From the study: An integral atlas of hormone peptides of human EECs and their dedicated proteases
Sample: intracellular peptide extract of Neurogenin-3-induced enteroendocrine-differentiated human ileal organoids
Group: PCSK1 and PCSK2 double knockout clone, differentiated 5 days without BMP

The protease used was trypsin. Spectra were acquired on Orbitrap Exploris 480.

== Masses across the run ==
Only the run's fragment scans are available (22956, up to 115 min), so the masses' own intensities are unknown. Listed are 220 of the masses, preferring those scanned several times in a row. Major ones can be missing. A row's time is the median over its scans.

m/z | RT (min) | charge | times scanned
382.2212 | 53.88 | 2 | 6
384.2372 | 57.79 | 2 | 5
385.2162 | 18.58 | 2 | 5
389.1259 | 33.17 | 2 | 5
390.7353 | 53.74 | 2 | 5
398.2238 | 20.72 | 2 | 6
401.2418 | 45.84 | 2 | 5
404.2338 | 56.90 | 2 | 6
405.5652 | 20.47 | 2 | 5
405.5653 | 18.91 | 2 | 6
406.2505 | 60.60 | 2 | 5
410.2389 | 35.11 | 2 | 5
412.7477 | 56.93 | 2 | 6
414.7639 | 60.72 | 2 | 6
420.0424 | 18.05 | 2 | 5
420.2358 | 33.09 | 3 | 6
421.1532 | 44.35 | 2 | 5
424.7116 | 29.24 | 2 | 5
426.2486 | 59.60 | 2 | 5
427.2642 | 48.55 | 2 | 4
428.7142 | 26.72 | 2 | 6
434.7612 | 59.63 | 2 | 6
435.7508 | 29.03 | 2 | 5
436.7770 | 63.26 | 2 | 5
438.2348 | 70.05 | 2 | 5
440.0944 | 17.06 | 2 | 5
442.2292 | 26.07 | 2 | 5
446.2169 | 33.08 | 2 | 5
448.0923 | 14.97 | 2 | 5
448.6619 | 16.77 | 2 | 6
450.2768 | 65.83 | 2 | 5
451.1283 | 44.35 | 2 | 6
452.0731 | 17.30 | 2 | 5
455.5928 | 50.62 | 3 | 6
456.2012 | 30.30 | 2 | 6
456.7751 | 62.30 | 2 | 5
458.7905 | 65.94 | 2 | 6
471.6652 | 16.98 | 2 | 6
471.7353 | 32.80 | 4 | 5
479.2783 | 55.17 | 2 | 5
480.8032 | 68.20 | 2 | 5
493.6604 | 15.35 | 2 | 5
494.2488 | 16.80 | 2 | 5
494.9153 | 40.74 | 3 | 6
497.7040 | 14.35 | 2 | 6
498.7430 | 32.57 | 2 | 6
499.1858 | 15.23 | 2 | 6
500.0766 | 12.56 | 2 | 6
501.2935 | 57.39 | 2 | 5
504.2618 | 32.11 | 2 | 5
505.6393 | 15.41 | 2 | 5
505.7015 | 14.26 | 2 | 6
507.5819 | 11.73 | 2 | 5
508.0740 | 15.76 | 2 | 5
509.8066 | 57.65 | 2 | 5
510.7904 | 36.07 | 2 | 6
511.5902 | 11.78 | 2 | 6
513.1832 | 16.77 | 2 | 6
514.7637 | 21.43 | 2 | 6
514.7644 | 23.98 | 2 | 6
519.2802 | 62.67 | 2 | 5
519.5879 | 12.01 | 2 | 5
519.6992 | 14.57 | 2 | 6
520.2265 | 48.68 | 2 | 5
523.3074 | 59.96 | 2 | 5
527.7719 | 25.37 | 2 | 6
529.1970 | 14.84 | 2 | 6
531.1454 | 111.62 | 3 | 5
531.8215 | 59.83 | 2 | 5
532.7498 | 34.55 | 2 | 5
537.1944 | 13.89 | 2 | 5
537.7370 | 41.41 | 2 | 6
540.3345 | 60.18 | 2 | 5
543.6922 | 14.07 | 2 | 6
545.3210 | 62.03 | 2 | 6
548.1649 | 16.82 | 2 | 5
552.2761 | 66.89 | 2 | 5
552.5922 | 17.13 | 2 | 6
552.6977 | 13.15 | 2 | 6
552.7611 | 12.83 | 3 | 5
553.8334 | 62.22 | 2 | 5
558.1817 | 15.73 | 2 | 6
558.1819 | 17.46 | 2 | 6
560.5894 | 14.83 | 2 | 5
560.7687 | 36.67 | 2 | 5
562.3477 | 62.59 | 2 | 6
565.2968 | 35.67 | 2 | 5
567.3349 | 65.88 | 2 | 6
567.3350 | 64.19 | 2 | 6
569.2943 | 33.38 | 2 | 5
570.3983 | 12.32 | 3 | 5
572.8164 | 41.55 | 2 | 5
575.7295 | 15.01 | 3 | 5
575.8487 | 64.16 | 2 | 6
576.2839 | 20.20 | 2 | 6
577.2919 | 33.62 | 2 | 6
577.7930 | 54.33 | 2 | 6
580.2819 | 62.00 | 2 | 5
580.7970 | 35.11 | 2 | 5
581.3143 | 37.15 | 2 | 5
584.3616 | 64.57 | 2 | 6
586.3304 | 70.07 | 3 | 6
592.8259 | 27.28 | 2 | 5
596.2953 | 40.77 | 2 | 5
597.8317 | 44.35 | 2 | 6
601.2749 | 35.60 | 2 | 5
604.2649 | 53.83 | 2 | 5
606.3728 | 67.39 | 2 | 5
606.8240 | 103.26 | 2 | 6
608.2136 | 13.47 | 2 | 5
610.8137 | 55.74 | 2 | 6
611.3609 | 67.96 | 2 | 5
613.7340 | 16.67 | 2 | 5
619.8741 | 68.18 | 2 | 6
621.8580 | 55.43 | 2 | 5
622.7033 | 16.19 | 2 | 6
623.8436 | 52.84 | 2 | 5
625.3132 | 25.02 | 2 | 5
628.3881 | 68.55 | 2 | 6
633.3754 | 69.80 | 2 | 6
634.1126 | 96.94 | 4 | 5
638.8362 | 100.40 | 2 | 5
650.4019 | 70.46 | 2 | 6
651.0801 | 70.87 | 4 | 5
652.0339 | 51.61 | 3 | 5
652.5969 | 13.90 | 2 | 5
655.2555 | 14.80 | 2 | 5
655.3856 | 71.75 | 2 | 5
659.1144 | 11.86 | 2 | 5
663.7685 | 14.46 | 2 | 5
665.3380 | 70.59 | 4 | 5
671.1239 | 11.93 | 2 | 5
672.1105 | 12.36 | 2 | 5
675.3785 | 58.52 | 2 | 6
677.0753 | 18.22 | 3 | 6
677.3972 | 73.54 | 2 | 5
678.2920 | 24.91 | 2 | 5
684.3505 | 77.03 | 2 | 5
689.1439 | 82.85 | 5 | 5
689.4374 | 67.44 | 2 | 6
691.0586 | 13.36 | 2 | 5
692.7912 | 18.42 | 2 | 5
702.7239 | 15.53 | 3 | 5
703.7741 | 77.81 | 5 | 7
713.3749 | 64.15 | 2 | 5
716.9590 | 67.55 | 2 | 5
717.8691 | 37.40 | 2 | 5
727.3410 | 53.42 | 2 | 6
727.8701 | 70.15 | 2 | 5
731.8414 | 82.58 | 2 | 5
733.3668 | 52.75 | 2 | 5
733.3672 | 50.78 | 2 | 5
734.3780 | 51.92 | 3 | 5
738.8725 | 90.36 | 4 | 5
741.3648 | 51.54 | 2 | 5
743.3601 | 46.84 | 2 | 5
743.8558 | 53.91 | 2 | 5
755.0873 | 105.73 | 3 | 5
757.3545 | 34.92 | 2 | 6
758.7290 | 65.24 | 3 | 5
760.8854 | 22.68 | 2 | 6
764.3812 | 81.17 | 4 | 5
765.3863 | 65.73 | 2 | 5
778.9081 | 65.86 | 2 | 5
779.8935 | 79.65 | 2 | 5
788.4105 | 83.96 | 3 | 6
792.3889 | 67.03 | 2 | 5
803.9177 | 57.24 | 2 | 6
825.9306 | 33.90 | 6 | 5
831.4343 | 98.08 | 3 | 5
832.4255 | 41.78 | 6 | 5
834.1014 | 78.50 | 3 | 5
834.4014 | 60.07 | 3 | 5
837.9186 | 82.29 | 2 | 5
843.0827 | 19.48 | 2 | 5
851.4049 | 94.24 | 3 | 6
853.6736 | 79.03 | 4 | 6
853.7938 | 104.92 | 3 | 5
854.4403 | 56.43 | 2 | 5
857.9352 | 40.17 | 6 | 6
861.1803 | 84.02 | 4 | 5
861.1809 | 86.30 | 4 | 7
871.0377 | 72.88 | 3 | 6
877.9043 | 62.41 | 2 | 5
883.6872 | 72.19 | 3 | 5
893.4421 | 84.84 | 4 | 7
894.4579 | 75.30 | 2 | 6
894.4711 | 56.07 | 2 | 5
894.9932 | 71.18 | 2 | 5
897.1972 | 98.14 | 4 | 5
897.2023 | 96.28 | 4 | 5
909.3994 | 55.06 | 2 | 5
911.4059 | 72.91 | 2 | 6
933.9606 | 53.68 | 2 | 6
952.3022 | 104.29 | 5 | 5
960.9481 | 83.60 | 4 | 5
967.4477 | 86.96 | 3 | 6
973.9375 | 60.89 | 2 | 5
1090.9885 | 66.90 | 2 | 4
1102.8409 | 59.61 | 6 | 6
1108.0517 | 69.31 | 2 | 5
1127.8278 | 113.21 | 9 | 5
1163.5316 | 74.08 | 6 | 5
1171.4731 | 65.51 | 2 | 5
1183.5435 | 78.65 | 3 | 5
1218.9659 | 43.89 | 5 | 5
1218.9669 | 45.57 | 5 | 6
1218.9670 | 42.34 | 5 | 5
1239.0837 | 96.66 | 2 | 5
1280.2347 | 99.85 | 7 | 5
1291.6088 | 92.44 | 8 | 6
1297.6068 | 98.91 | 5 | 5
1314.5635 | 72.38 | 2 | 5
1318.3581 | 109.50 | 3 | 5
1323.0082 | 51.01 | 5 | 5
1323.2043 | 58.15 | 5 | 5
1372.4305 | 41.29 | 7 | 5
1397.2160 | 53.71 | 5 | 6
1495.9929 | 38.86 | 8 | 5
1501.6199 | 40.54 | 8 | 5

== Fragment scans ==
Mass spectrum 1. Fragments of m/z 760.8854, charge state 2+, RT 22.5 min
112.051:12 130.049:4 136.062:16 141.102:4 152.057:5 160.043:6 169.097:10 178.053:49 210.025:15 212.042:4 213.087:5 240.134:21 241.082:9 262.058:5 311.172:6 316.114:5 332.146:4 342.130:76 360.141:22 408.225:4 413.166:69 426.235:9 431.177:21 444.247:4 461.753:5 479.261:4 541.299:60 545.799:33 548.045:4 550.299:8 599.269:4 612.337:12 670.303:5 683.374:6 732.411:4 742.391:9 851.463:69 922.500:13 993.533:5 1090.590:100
Marked peaks:
mz,ion
130.05,b1
141.10,int(AP-28)
169.10,int(AP)
240.13,int(APA)
241.08,b2-18
311.17,int(APAA)
332.15,a3
342.13,b3-18
360.14,b3
408.23,int(PAAPA)
413.17,b4-18
426.24,y9^2+
431.18,b4
444.25,y4
461.75,y10^2+
479.26,int(PAAPAA)
541.30,y5
545.80,y12^2+
599.27,b6
612.34,y6
670.30,b7
683.37,y7
851.46,y9
922.50,y10
993.53,y11
1090.59,y12
Plausible peptides:
1) [Acetyl]-SETAPAAPAAAPPAEK, probability 99%

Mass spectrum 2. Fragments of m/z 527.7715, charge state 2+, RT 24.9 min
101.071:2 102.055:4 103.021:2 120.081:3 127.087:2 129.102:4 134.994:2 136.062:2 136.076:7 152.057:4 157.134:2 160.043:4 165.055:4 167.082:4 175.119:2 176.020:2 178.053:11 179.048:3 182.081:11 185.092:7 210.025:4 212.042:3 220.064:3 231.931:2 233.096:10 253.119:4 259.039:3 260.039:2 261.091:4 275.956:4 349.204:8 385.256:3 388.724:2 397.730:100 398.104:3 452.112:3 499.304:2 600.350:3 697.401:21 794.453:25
Marked peaks:
mz,ion
102.06,a1
175.12,y1
233.10,a2
261.09,b2
349.20,y6^2+
385.26,y3
388.72,y7-18^2+
397.73,y7^2+
499.30,y4
600.35,y5
697.40,y6
794.45,y7
Plausible peptides:
1) EMPPTNPIR, probability 99%

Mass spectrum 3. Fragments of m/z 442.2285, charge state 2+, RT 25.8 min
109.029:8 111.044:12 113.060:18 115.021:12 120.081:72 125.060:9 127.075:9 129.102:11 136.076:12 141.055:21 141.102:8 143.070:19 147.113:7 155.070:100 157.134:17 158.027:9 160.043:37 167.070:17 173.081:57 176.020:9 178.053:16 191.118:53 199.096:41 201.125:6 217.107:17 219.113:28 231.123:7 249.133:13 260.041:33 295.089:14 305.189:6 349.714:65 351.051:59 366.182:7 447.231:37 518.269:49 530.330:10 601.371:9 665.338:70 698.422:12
Marked peaks:
mz,ion
120.08,imm. F
191.12,a2
219.11,b2
366.18,b3
447.23,y4
518.27,y5
665.34,y6
Plausible peptides:
1) AFFAGSQR, probability 90%

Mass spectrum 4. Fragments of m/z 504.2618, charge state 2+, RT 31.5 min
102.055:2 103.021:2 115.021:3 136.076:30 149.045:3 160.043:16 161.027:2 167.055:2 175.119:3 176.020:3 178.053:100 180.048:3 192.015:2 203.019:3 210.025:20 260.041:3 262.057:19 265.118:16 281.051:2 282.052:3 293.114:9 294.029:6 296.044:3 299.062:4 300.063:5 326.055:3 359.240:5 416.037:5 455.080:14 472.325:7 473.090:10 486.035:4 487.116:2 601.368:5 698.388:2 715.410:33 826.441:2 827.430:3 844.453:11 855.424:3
Marked peaks:
mz,ion
102.06,imm. E
136.08,imm. Y
175.12,y1
265.12,a2
293.11,b2
359.24,y3
472.33,y4
601.37,y5
698.39,y6-17
715.41,y6
826.44,y7-18
827.43,y7-17
844.45,y7
Plausible peptides:
1) YENELALR, probability 99%

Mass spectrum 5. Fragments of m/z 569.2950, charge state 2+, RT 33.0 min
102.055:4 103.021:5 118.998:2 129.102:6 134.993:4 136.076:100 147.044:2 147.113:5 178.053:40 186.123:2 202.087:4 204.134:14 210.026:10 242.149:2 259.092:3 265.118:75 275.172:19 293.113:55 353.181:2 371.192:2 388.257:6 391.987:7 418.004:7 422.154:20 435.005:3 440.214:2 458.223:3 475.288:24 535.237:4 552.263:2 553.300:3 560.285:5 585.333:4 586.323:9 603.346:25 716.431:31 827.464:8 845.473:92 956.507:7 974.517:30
Marked peaks:
mz,ion
102.06,imm. E
129.10,y1-18
136.08,imm. Y
147.11,y1
186.12,y2-18
204.13,y2
242.15,int(LQ)
259.09,int(EE)
265.12,a2
275.17,y3
293.11,b2
353.18,int(ELQ-18)
371.19,int(ELQ)
388.26,y4
422.15,b3
458.22,int(ELQS)
475.29,y5
535.24,b4
560.29,precursor-18^2+
585.33,y6-18
586.32,y6-17
603.35,y6
716.43,y7
827.46,y8-18
845.47,y8
956.51,y9-18
974.52,y9
Plausible peptides:
1) YEELQSLAGK, probability 99%

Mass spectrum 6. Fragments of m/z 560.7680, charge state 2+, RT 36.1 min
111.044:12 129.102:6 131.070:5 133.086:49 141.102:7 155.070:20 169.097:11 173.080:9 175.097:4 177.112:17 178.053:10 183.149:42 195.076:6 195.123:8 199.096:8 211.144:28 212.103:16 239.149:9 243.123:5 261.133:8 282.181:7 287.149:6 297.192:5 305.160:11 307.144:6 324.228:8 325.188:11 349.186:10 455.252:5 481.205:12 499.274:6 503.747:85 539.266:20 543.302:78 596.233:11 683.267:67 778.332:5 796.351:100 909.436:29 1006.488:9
Marked peaks:
mz,ion
129.10,y1-18
183.15,int(PI-28)
211.14,int(PI)
212.10,b2
297.19,a3
307.14,y2
324.23,int(PIL)
325.19,b3
481.21,y4
503.75,y9^2+
596.23,y5
683.27,y6
796.35,y7
909.44,y8
1006.49,y9
Plausible peptides:
1) [Carbamyl]-APILSDSSC[Carbamidomethyl]K, probability 85%

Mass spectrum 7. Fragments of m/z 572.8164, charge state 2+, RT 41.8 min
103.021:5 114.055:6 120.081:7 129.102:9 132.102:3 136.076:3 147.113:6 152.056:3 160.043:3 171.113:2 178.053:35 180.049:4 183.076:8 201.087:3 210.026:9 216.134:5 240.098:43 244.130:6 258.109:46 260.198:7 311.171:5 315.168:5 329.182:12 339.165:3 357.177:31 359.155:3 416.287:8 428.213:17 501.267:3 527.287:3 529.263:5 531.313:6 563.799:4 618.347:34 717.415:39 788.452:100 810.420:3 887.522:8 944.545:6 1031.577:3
Marked peaks:
mz,ion
114.06,b1
129.10,y1-18
147.11,y1
171.11,int(VA)
183.08,b2-18
201.09,b2
240.10,b3-18
244.13,int(SGV)
258.11,b3
260.20,y2
315.17,int(SGVA)
329.18,a4
339.17,b4-18
357.18,b4
359.16,int(VSDG)
416.29,y4
428.21,b5
527.29,b6
531.31,y5
618.35,y6
717.42,y7
788.45,y8
887.52,y9
944.55,y10
1031.58,y11
Plausible peptides:
1) [Acetyl]-ASGVAVSDGVIK, probability 99%

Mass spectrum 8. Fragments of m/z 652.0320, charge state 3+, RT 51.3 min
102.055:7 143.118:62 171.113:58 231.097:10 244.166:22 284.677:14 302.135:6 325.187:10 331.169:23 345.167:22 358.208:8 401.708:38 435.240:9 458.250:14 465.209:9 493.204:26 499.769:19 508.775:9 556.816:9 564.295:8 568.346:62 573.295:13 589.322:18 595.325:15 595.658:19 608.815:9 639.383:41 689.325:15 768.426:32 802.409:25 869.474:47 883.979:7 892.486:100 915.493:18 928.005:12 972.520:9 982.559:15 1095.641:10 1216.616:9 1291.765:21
Marked peaks:
mz,ion
102.06,imm. E
143.12,a2
171.11,b2
231.10,int(TE)
244.17,y2
284.68,y5^2+
302.14,int(TEA)
325.19,int(PLN)
358.21,y3
435.24,y8^2+
493.20,int(PEEH)
568.35,y5
595.33,y16^3+
595.66,y16^3+ isotope
639.38,y6
689.33,int(PEEHPV)
768.43,y7
869.47,y8
883.98,y16-17^2+
892.49,y16^2+
928.01,y17^2+
972.52,b9
982.56,y9
1095.64,y10
1291.77,y12
Plausible peptides:
1) VAPEEHPVLLTEAPLNPK, probability 99%

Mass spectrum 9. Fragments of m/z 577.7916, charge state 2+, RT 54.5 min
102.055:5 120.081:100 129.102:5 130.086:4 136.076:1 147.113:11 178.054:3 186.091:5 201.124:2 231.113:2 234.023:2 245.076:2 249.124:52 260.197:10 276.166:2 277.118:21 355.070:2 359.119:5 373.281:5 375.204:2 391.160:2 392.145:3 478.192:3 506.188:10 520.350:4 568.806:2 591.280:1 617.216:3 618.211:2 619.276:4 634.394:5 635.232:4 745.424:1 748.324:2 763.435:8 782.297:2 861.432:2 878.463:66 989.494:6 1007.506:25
Marked peaks:
mz,ion
102.06,imm. E
120.08,imm. F
129.10,y1-18
130.09,y1-17
147.11,y1
245.08,int(ED)
249.12,a2
260.20,y2
277.12,b2
359.12,int(DEN)
373.28,y3
375.20,int(NFI)
391.16,int(ENF)
392.15,b3
506.19,int(DENF)
520.35,y4
617.22,b5-18
634.39,y5
635.23,b5
745.42,y6-18
763.44,y6
782.30,b6
861.43,y7-17
878.46,y7
989.49,y8-18
1007.51,y8
Plausible peptides:
1) FEDENFILK, probability 99%

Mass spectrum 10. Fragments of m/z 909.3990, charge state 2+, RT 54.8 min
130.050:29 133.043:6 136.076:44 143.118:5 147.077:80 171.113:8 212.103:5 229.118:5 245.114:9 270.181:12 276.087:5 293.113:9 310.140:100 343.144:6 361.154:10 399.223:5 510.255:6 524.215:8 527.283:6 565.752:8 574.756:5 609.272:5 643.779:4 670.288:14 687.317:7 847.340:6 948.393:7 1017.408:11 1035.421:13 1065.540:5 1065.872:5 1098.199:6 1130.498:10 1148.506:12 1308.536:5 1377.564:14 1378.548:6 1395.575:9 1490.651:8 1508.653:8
Marked peaks:
mz,ion
130.05,y1-17
133.04,imm. C(cam)
136.08,imm. Y
143.12,a2
147.08,y1
171.11,b2
229.12,int(VE)
270.18,b3
293.11,y2-17
310.14,y2
343.14,int(SIC[Carbamidomethyl]-18)
361.15,int(SIC[Carbamidomethyl])
399.22,b4
510.26,y4
524.22,int(C[Carbamidomethyl]SLY)
527.28,b5
670.29,y5
687.32,b6
847.34,b7
948.39,b8
1017.41,b9-18
1035.42,b9
1130.50,b10-18
1148.51,b10
1308.54,b11
1377.56,b12-18
1378.55,b12-17
1395.58,b12
1490.65,b13-18
1508.65,b13
Plausible peptides:
1) GIVEQC[Carbamidomethyl]C[Carbamidomethyl]TSIC[Carbamidomethyl]SLYQ, probability 99%

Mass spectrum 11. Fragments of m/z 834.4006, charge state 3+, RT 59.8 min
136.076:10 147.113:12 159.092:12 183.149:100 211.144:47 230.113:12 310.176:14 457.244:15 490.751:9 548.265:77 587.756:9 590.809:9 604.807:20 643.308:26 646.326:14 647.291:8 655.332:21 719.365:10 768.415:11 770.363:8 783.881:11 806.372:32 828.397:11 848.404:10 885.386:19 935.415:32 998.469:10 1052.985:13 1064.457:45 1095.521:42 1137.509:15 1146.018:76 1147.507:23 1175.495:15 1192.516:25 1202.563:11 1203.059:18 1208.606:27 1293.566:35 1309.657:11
Marked peaks:
mz,ion
136.08,imm. Y
147.11,y1
159.09,imm. W
183.15,a2
211.14,b2
230.11,int(TQ)
310.18,y2
457.24,y3
490.75,b8^2+
548.27,b9^2+
587.76,y9-18^2+
604.81,b10^2+
643.31,y5
646.33,b11-18^2+
647.29,y10^2+
655.33,b11^2+
719.37,b12^2+
768.42,b6
783.88,b13^2+
806.37,y6
848.40,b14^2+
935.42,y7
1052.99,y17^2+
1064.46,y8
1095.52,b9
1137.51,y18-17^2+
1146.02,y18^2+
1175.50,y9-17
1192.52,y9
1202.56,y19^2+
1203.06,y19^2+ isotope
1208.61,b10
1293.57,y10
1309.66,b11
Plausible peptides:
1) PIWTRNPDDITQEEYGEFYK, probability 99%

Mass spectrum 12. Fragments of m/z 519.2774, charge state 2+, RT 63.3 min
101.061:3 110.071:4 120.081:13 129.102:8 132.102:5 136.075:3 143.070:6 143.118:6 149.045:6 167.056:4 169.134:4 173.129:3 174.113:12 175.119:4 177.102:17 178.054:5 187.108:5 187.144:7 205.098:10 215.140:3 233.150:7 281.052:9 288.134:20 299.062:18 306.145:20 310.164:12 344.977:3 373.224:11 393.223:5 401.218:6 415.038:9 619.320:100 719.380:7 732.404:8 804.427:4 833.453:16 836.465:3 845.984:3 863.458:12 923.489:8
Marked peaks:
mz,ion
120.08,imm. F
175.12,y1
177.10,a2
187.14,int(TI-28)
205.10,b2
215.14,int(TI)
288.13,b3-18
306.15,b3
310.16,y5^2+
393.22,y3
401.22,b4-18
619.32,y5
732.40,y6
833.45,y7
Plausible peptides:
1) GFTIPEAFR, probability 99%

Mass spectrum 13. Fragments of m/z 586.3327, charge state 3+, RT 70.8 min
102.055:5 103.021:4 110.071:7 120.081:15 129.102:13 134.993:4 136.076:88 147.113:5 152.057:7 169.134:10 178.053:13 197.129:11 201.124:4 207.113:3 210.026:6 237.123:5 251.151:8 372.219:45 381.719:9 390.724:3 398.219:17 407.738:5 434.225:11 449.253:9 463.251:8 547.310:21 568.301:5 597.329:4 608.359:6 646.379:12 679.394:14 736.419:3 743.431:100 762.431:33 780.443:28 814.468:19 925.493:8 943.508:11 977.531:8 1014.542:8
Marked peaks:
mz,ion
102.06,imm. E
110.07,imm. H
120.08,imm. F
129.10,y1-18
136.08,imm. Y
147.11,y1
169.13,int(PV-28)
197.13,int(PV)
201.12,int(IS)
251.15,b2
372.22,y7^2+
381.72,b7-18^2+
390.72,b7^2+
398.22,b3
407.74,y8^2+
434.23,y4
463.25,b8-18^2+
547.31,y5
597.33,int(PVISAE)
608.36,b5
646.38,y6
679.39,b6
743.43,y7
762.43,b7-18
780.44,b7
814.47,y8
925.49,b8-18
943.51,b8
977.53,y9
1014.54,b9
Plausible peptides:
1) IHFPLATYAPVISAEK, probability 99%

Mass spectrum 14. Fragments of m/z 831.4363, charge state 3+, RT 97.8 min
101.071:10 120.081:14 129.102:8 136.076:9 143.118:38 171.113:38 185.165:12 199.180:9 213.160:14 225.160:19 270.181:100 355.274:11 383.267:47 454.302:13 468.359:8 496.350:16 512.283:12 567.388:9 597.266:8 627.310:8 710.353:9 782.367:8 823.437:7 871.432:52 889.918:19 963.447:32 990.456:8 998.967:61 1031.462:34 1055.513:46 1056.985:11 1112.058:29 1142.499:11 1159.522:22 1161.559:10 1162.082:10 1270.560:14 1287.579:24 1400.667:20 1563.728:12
Marked peaks:
mz,ion
101.07,imm. Q
120.08,imm. F
129.10,y1-18
136.08,imm. Y
143.12,a2
171.11,b2
185.17,int(LV-28)
213.16,int(LV)
270.18,b3
355.27,a4
383.27,b4
468.36,a5
496.35,b5
512.28,y4
567.39,b6
627.31,y5
782.37,y12^2+
871.43,y7
889.92,y14^2+
963.45,y15^2+
990.46,y16-17^2+
998.97,y16^2+
1031.46,y8
1055.51,y17^2+
1112.06,y18^2+
1142.50,y9-17
1159.52,y9
1270.56,y10-17
1287.58,y10
1400.67,y11
1563.73,y12
Plausible peptides:
1) GLVLIAFSQYLQQC[Carbamidomethyl]PFDEHVK, probability 99%

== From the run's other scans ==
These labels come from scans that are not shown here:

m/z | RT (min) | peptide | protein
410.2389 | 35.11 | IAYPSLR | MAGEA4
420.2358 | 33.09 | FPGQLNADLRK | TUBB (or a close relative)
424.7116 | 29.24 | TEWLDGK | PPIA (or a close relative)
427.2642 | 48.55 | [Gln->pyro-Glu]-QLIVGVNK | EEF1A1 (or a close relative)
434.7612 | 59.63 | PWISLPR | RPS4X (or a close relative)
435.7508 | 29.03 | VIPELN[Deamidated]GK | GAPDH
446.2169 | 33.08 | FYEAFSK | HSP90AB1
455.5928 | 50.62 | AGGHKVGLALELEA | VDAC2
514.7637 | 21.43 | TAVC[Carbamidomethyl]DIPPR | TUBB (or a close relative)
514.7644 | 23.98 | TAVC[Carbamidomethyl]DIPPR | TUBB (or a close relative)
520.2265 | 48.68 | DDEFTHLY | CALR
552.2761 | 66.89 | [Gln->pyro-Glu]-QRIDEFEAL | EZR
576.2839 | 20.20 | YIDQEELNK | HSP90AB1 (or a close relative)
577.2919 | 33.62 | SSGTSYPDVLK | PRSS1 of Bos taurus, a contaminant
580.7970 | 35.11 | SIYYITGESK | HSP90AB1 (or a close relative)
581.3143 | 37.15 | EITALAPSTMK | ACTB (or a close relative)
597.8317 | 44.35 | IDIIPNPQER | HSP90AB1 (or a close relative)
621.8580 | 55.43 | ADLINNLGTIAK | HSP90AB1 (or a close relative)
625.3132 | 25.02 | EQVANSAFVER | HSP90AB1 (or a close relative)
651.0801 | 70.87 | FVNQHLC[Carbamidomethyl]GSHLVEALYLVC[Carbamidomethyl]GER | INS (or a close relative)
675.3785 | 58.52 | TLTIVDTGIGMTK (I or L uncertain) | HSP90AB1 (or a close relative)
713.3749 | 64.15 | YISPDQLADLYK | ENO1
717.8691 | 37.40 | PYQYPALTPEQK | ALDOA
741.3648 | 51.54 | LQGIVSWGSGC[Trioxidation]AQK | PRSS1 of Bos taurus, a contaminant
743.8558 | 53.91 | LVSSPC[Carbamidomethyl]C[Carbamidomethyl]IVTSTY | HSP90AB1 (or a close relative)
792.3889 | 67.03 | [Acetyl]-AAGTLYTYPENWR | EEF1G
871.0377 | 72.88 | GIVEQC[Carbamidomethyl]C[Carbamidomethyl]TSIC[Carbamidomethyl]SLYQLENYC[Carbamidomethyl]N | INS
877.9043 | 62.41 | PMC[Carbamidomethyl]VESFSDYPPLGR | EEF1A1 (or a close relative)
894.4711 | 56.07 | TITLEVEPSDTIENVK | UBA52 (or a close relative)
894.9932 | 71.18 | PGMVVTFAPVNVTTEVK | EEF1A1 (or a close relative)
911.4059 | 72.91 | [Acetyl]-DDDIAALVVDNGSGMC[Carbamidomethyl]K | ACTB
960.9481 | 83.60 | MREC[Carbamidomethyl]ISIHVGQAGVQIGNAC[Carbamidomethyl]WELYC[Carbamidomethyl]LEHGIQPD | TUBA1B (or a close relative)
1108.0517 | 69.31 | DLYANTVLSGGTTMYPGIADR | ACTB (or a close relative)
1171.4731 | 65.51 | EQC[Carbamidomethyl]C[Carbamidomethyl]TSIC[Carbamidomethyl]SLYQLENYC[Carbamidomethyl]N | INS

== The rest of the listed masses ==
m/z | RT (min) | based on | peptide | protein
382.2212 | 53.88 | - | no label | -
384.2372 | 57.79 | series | probably an ethoxylated polymer, in a series 44.026 Da apart in neutral mass | -
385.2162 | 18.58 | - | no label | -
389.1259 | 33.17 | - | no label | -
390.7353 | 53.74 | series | probably an ethoxylated polymer, in a series 44.026 Da apart in neutral mass | -
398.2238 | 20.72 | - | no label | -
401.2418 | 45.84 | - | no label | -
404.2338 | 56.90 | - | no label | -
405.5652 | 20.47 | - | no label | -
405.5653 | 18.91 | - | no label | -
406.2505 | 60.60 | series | probably an ethoxylated polymer, in a series 44.026 Da apart in neutral mass | -
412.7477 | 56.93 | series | probably an ethoxylated polymer, in a series 44.026 Da apart in neutral mass | -
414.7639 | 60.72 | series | probably an ethoxylated polymer, in a series 44.026 Da apart in neutral mass | -
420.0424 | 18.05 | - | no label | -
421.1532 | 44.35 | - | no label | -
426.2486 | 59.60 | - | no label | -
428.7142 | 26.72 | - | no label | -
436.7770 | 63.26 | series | probably an ethoxylated polymer, in a series 44.026 Da apart in neutral mass | -
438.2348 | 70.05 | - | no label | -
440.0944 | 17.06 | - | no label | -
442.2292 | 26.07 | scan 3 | AFFAGSQR | GANAB
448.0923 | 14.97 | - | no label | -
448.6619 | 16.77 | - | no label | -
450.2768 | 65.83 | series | probably an ethoxylated polymer, in a series 44.026 Da apart in neutral mass | -
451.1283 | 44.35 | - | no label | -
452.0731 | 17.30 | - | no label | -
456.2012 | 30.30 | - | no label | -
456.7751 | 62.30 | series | probably an ethoxylated polymer, in a series 44.026 Da apart in neutral mass | -
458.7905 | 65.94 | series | probably an ethoxylated polymer, in a series 44.026 Da apart in neutral mass | -
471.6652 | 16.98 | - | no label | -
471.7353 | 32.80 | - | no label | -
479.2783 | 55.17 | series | probably an ethoxylated polymer, in a series 44.026 Da apart in neutral mass | -
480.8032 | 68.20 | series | probably an ethoxylated polymer, in a series 44.026 Da apart in neutral mass | -
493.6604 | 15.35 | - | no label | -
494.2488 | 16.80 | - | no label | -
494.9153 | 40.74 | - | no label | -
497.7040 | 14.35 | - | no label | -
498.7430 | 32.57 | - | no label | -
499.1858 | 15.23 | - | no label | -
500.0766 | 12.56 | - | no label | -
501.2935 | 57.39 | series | probably an ethoxylated polymer, in a series 44.026 Da apart in neutral mass | -
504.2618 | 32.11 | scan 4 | YENELALR | KRT13 (or a close relative), a contaminant
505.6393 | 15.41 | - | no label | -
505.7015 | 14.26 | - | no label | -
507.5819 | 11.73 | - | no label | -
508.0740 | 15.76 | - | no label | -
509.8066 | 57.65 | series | probably an ethoxylated polymer, in a series 44.026 Da apart in neutral mass | -
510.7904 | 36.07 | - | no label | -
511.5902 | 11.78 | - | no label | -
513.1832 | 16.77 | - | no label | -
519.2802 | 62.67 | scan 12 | GFTIPEAFR | CLIC1
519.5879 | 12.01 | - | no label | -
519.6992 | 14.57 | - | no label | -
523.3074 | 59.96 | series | probably an ethoxylated polymer, in a series 44.026 Da apart in neutral mass | -
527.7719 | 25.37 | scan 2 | EMPPTNPIR | SFN
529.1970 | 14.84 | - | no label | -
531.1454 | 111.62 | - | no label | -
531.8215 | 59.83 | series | probably an ethoxylated polymer, in a series 44.026 Da apart in neutral mass | -
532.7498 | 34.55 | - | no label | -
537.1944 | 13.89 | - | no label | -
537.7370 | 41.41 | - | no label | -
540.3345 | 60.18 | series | probably an ethoxylated polymer, in a series 44.026 Da apart in neutral mass | -
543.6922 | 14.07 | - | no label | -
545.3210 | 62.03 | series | probably an ethoxylated polymer, in a series 44.026 Da apart in neutral mass | -
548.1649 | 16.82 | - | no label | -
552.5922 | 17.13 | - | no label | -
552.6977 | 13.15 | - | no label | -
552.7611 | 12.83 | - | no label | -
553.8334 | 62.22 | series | probably an ethoxylated polymer, in a series 44.026 Da apart in neutral mass | -
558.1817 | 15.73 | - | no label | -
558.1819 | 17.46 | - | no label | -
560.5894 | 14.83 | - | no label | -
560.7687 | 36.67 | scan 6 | [Carbamyl]-APILSDSSC[Carbamidomethyl]K | PRSS1 of Bos taurus, a contaminant
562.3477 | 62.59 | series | probably an ethoxylated polymer, in a series 44.026 Da apart in neutral mass | -
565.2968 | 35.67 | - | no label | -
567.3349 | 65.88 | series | probably an ethoxylated polymer, in a series 44.026 Da apart in neutral mass | -
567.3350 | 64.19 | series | probably an ethoxylated polymer, in a series 44.026 Da apart in neutral mass | -
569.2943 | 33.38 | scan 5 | YEELQSLAGK | KRT8 (or a close relative)
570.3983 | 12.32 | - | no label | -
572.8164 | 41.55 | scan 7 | [Acetyl]-ASGVAVSDGVIK | CFL1
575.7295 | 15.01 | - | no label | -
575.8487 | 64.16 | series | probably an ethoxylated polymer, in a series 44.026 Da apart in neutral mass | -
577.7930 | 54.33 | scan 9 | FEDENFILK | PPIA
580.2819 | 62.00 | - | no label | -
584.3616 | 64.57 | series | probably an ethoxylated polymer, in a series 44.026 Da apart in neutral mass | -
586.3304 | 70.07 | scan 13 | IHFPLATYAPVISAEK | TUBA1B (or a close relative)
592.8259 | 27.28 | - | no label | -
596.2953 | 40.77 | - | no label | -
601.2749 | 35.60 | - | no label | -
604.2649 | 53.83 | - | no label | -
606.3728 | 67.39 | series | probably an ethoxylated polymer, in a series 44.026 Da apart in neutral mass | -
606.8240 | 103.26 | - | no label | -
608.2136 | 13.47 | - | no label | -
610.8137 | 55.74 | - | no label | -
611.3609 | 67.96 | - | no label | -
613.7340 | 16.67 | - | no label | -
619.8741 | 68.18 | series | probably an ethoxylated polymer, in a series 44.026 Da apart in neutral mass | -
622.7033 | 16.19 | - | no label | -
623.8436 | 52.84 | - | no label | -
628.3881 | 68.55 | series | probably an ethoxylated polymer, in a series 44.026 Da apart in neutral mass | -
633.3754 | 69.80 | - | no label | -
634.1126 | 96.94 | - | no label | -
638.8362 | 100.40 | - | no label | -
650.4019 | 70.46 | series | probably an ethoxylated polymer, in a series 44.026 Da apart in neutral mass | -
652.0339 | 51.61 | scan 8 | VAPEEHPVLLTEAPLNPK | ACTB (or a close relative)
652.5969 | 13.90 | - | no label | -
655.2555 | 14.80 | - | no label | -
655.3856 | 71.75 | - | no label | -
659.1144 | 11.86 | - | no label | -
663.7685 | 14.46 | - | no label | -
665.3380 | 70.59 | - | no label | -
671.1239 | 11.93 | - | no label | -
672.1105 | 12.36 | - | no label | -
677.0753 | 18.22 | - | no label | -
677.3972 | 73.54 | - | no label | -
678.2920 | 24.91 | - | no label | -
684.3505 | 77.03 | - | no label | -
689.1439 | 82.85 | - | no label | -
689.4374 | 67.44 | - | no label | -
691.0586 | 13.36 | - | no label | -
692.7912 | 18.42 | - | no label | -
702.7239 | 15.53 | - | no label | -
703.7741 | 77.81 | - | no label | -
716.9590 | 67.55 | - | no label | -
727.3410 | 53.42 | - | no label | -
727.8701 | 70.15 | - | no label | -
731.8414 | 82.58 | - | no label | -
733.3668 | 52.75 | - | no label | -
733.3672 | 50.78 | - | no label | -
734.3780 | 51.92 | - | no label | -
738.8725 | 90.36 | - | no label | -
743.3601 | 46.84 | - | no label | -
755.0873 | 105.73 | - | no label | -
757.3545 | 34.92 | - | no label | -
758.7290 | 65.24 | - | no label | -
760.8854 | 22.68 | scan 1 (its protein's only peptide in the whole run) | [Acetyl]-SETAPAAPAAAPPAEK | H1-2 (rests on one peptide)
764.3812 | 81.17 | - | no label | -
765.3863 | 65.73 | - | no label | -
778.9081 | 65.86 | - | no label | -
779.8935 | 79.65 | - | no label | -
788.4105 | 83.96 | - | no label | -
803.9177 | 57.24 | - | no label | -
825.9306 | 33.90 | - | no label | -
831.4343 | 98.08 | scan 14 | GLVLIAFSQYLQQC[Carbamidomethyl]PFDEHVK | ALB of Bos taurus, a contaminant
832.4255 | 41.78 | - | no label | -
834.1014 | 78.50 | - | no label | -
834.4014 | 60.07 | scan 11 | PIWTRNPDDITQEEYGEFYK | HSP90AB1
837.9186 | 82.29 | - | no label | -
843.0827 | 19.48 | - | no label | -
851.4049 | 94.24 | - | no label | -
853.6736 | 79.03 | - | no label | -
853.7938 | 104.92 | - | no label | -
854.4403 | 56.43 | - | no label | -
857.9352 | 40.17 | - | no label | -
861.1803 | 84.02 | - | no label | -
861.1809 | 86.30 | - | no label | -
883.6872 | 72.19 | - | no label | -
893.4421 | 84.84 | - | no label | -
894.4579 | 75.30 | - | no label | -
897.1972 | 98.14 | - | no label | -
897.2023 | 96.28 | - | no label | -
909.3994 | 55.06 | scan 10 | GIVEQC[Carbamidomethyl]C[Carbamidomethyl]TSIC[Carbamidomethyl]SLYQ | INS
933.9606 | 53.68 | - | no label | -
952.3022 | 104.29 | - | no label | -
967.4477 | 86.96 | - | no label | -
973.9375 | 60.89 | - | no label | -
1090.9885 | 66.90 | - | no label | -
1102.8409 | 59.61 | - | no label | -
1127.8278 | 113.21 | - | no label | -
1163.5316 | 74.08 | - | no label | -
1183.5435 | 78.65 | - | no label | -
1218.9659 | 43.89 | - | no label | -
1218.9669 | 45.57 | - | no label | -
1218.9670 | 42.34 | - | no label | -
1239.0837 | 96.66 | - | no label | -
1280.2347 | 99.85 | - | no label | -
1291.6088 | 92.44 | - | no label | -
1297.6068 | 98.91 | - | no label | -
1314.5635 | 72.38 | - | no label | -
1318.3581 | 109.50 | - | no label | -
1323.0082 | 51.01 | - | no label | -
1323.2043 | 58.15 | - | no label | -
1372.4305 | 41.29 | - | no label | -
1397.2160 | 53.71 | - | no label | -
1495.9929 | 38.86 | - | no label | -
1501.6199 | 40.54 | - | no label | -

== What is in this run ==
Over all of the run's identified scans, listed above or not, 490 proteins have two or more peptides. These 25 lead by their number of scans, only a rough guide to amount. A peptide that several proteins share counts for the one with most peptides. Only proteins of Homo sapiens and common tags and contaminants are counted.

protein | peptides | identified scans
Heat shock protein HSP 90-beta (HSP90AB1, P08238) | 61 | 215
Actin, cytoplasmic 1 (ACTB, P60709) | 52 | 141
Serine protease 1 (PRSS1, P00760, Bos taurus), a common contaminant | 21 | 109
Tubulin beta chain (TUBB, P07437) | 27 | 97
Tubulin alpha-1B chain (TUBA1B, P68363) (or a close relative) | 32 | 92
Elongation factor 1-alpha 1 (EEF1A1, P68104) (or a close relative) | 27 | 91
Heat shock cognate 71 kDa protein (HSPA8, P11142) | 28 | 83
Elongation factor 2 (EEF2, P13639) | 32 | 79
Alpha-enolase (ENO1, P06733) | 29 | 77
Pyruvate kinase PKM (PKM, P14618) | 27 | 70
Glyceraldehyde-3-phosphate dehydrogenase (GAPDH, P04406) | 26 | 66
Alpha-actinin-1 (ACTN1, P12814) | 36 | 64
Fatty acid synthase (FASN, P49327) | 43 | 60
Keratin, type II cytoskeletal 8 (KRT8, P05787) | 31 | 53
Insulin (INS, P01308) | 12 | 52
Epidermal growth factor receptor (EGFR, P00533) | 27 | 50
Heat shock protein HSP 90-alpha (HSP90AA1, P07900) | 23 | 50
Ezrin (EZR, P15311) | 27 | 49
Endoplasmin (HSP90B1, P14625) | 25 | 48
Peptidyl-prolyl cis-trans isomerase A (PPIA, P62937) | 13 | 46
Myosin-9 (MYH9, P35579) | 36 | 45
Keratin, type I cytoskeletal 18 (KRT18, P05783) | 27 | 43
Annexin A2 (ANXA2, P07355) | 22 | 43
L-lactate dehydrogenase A chain (LDHA, P00338) | 20 | 42
Heat shock 70 kDa protein 1A (HSPA1A, P0DMV8) | 22 | 40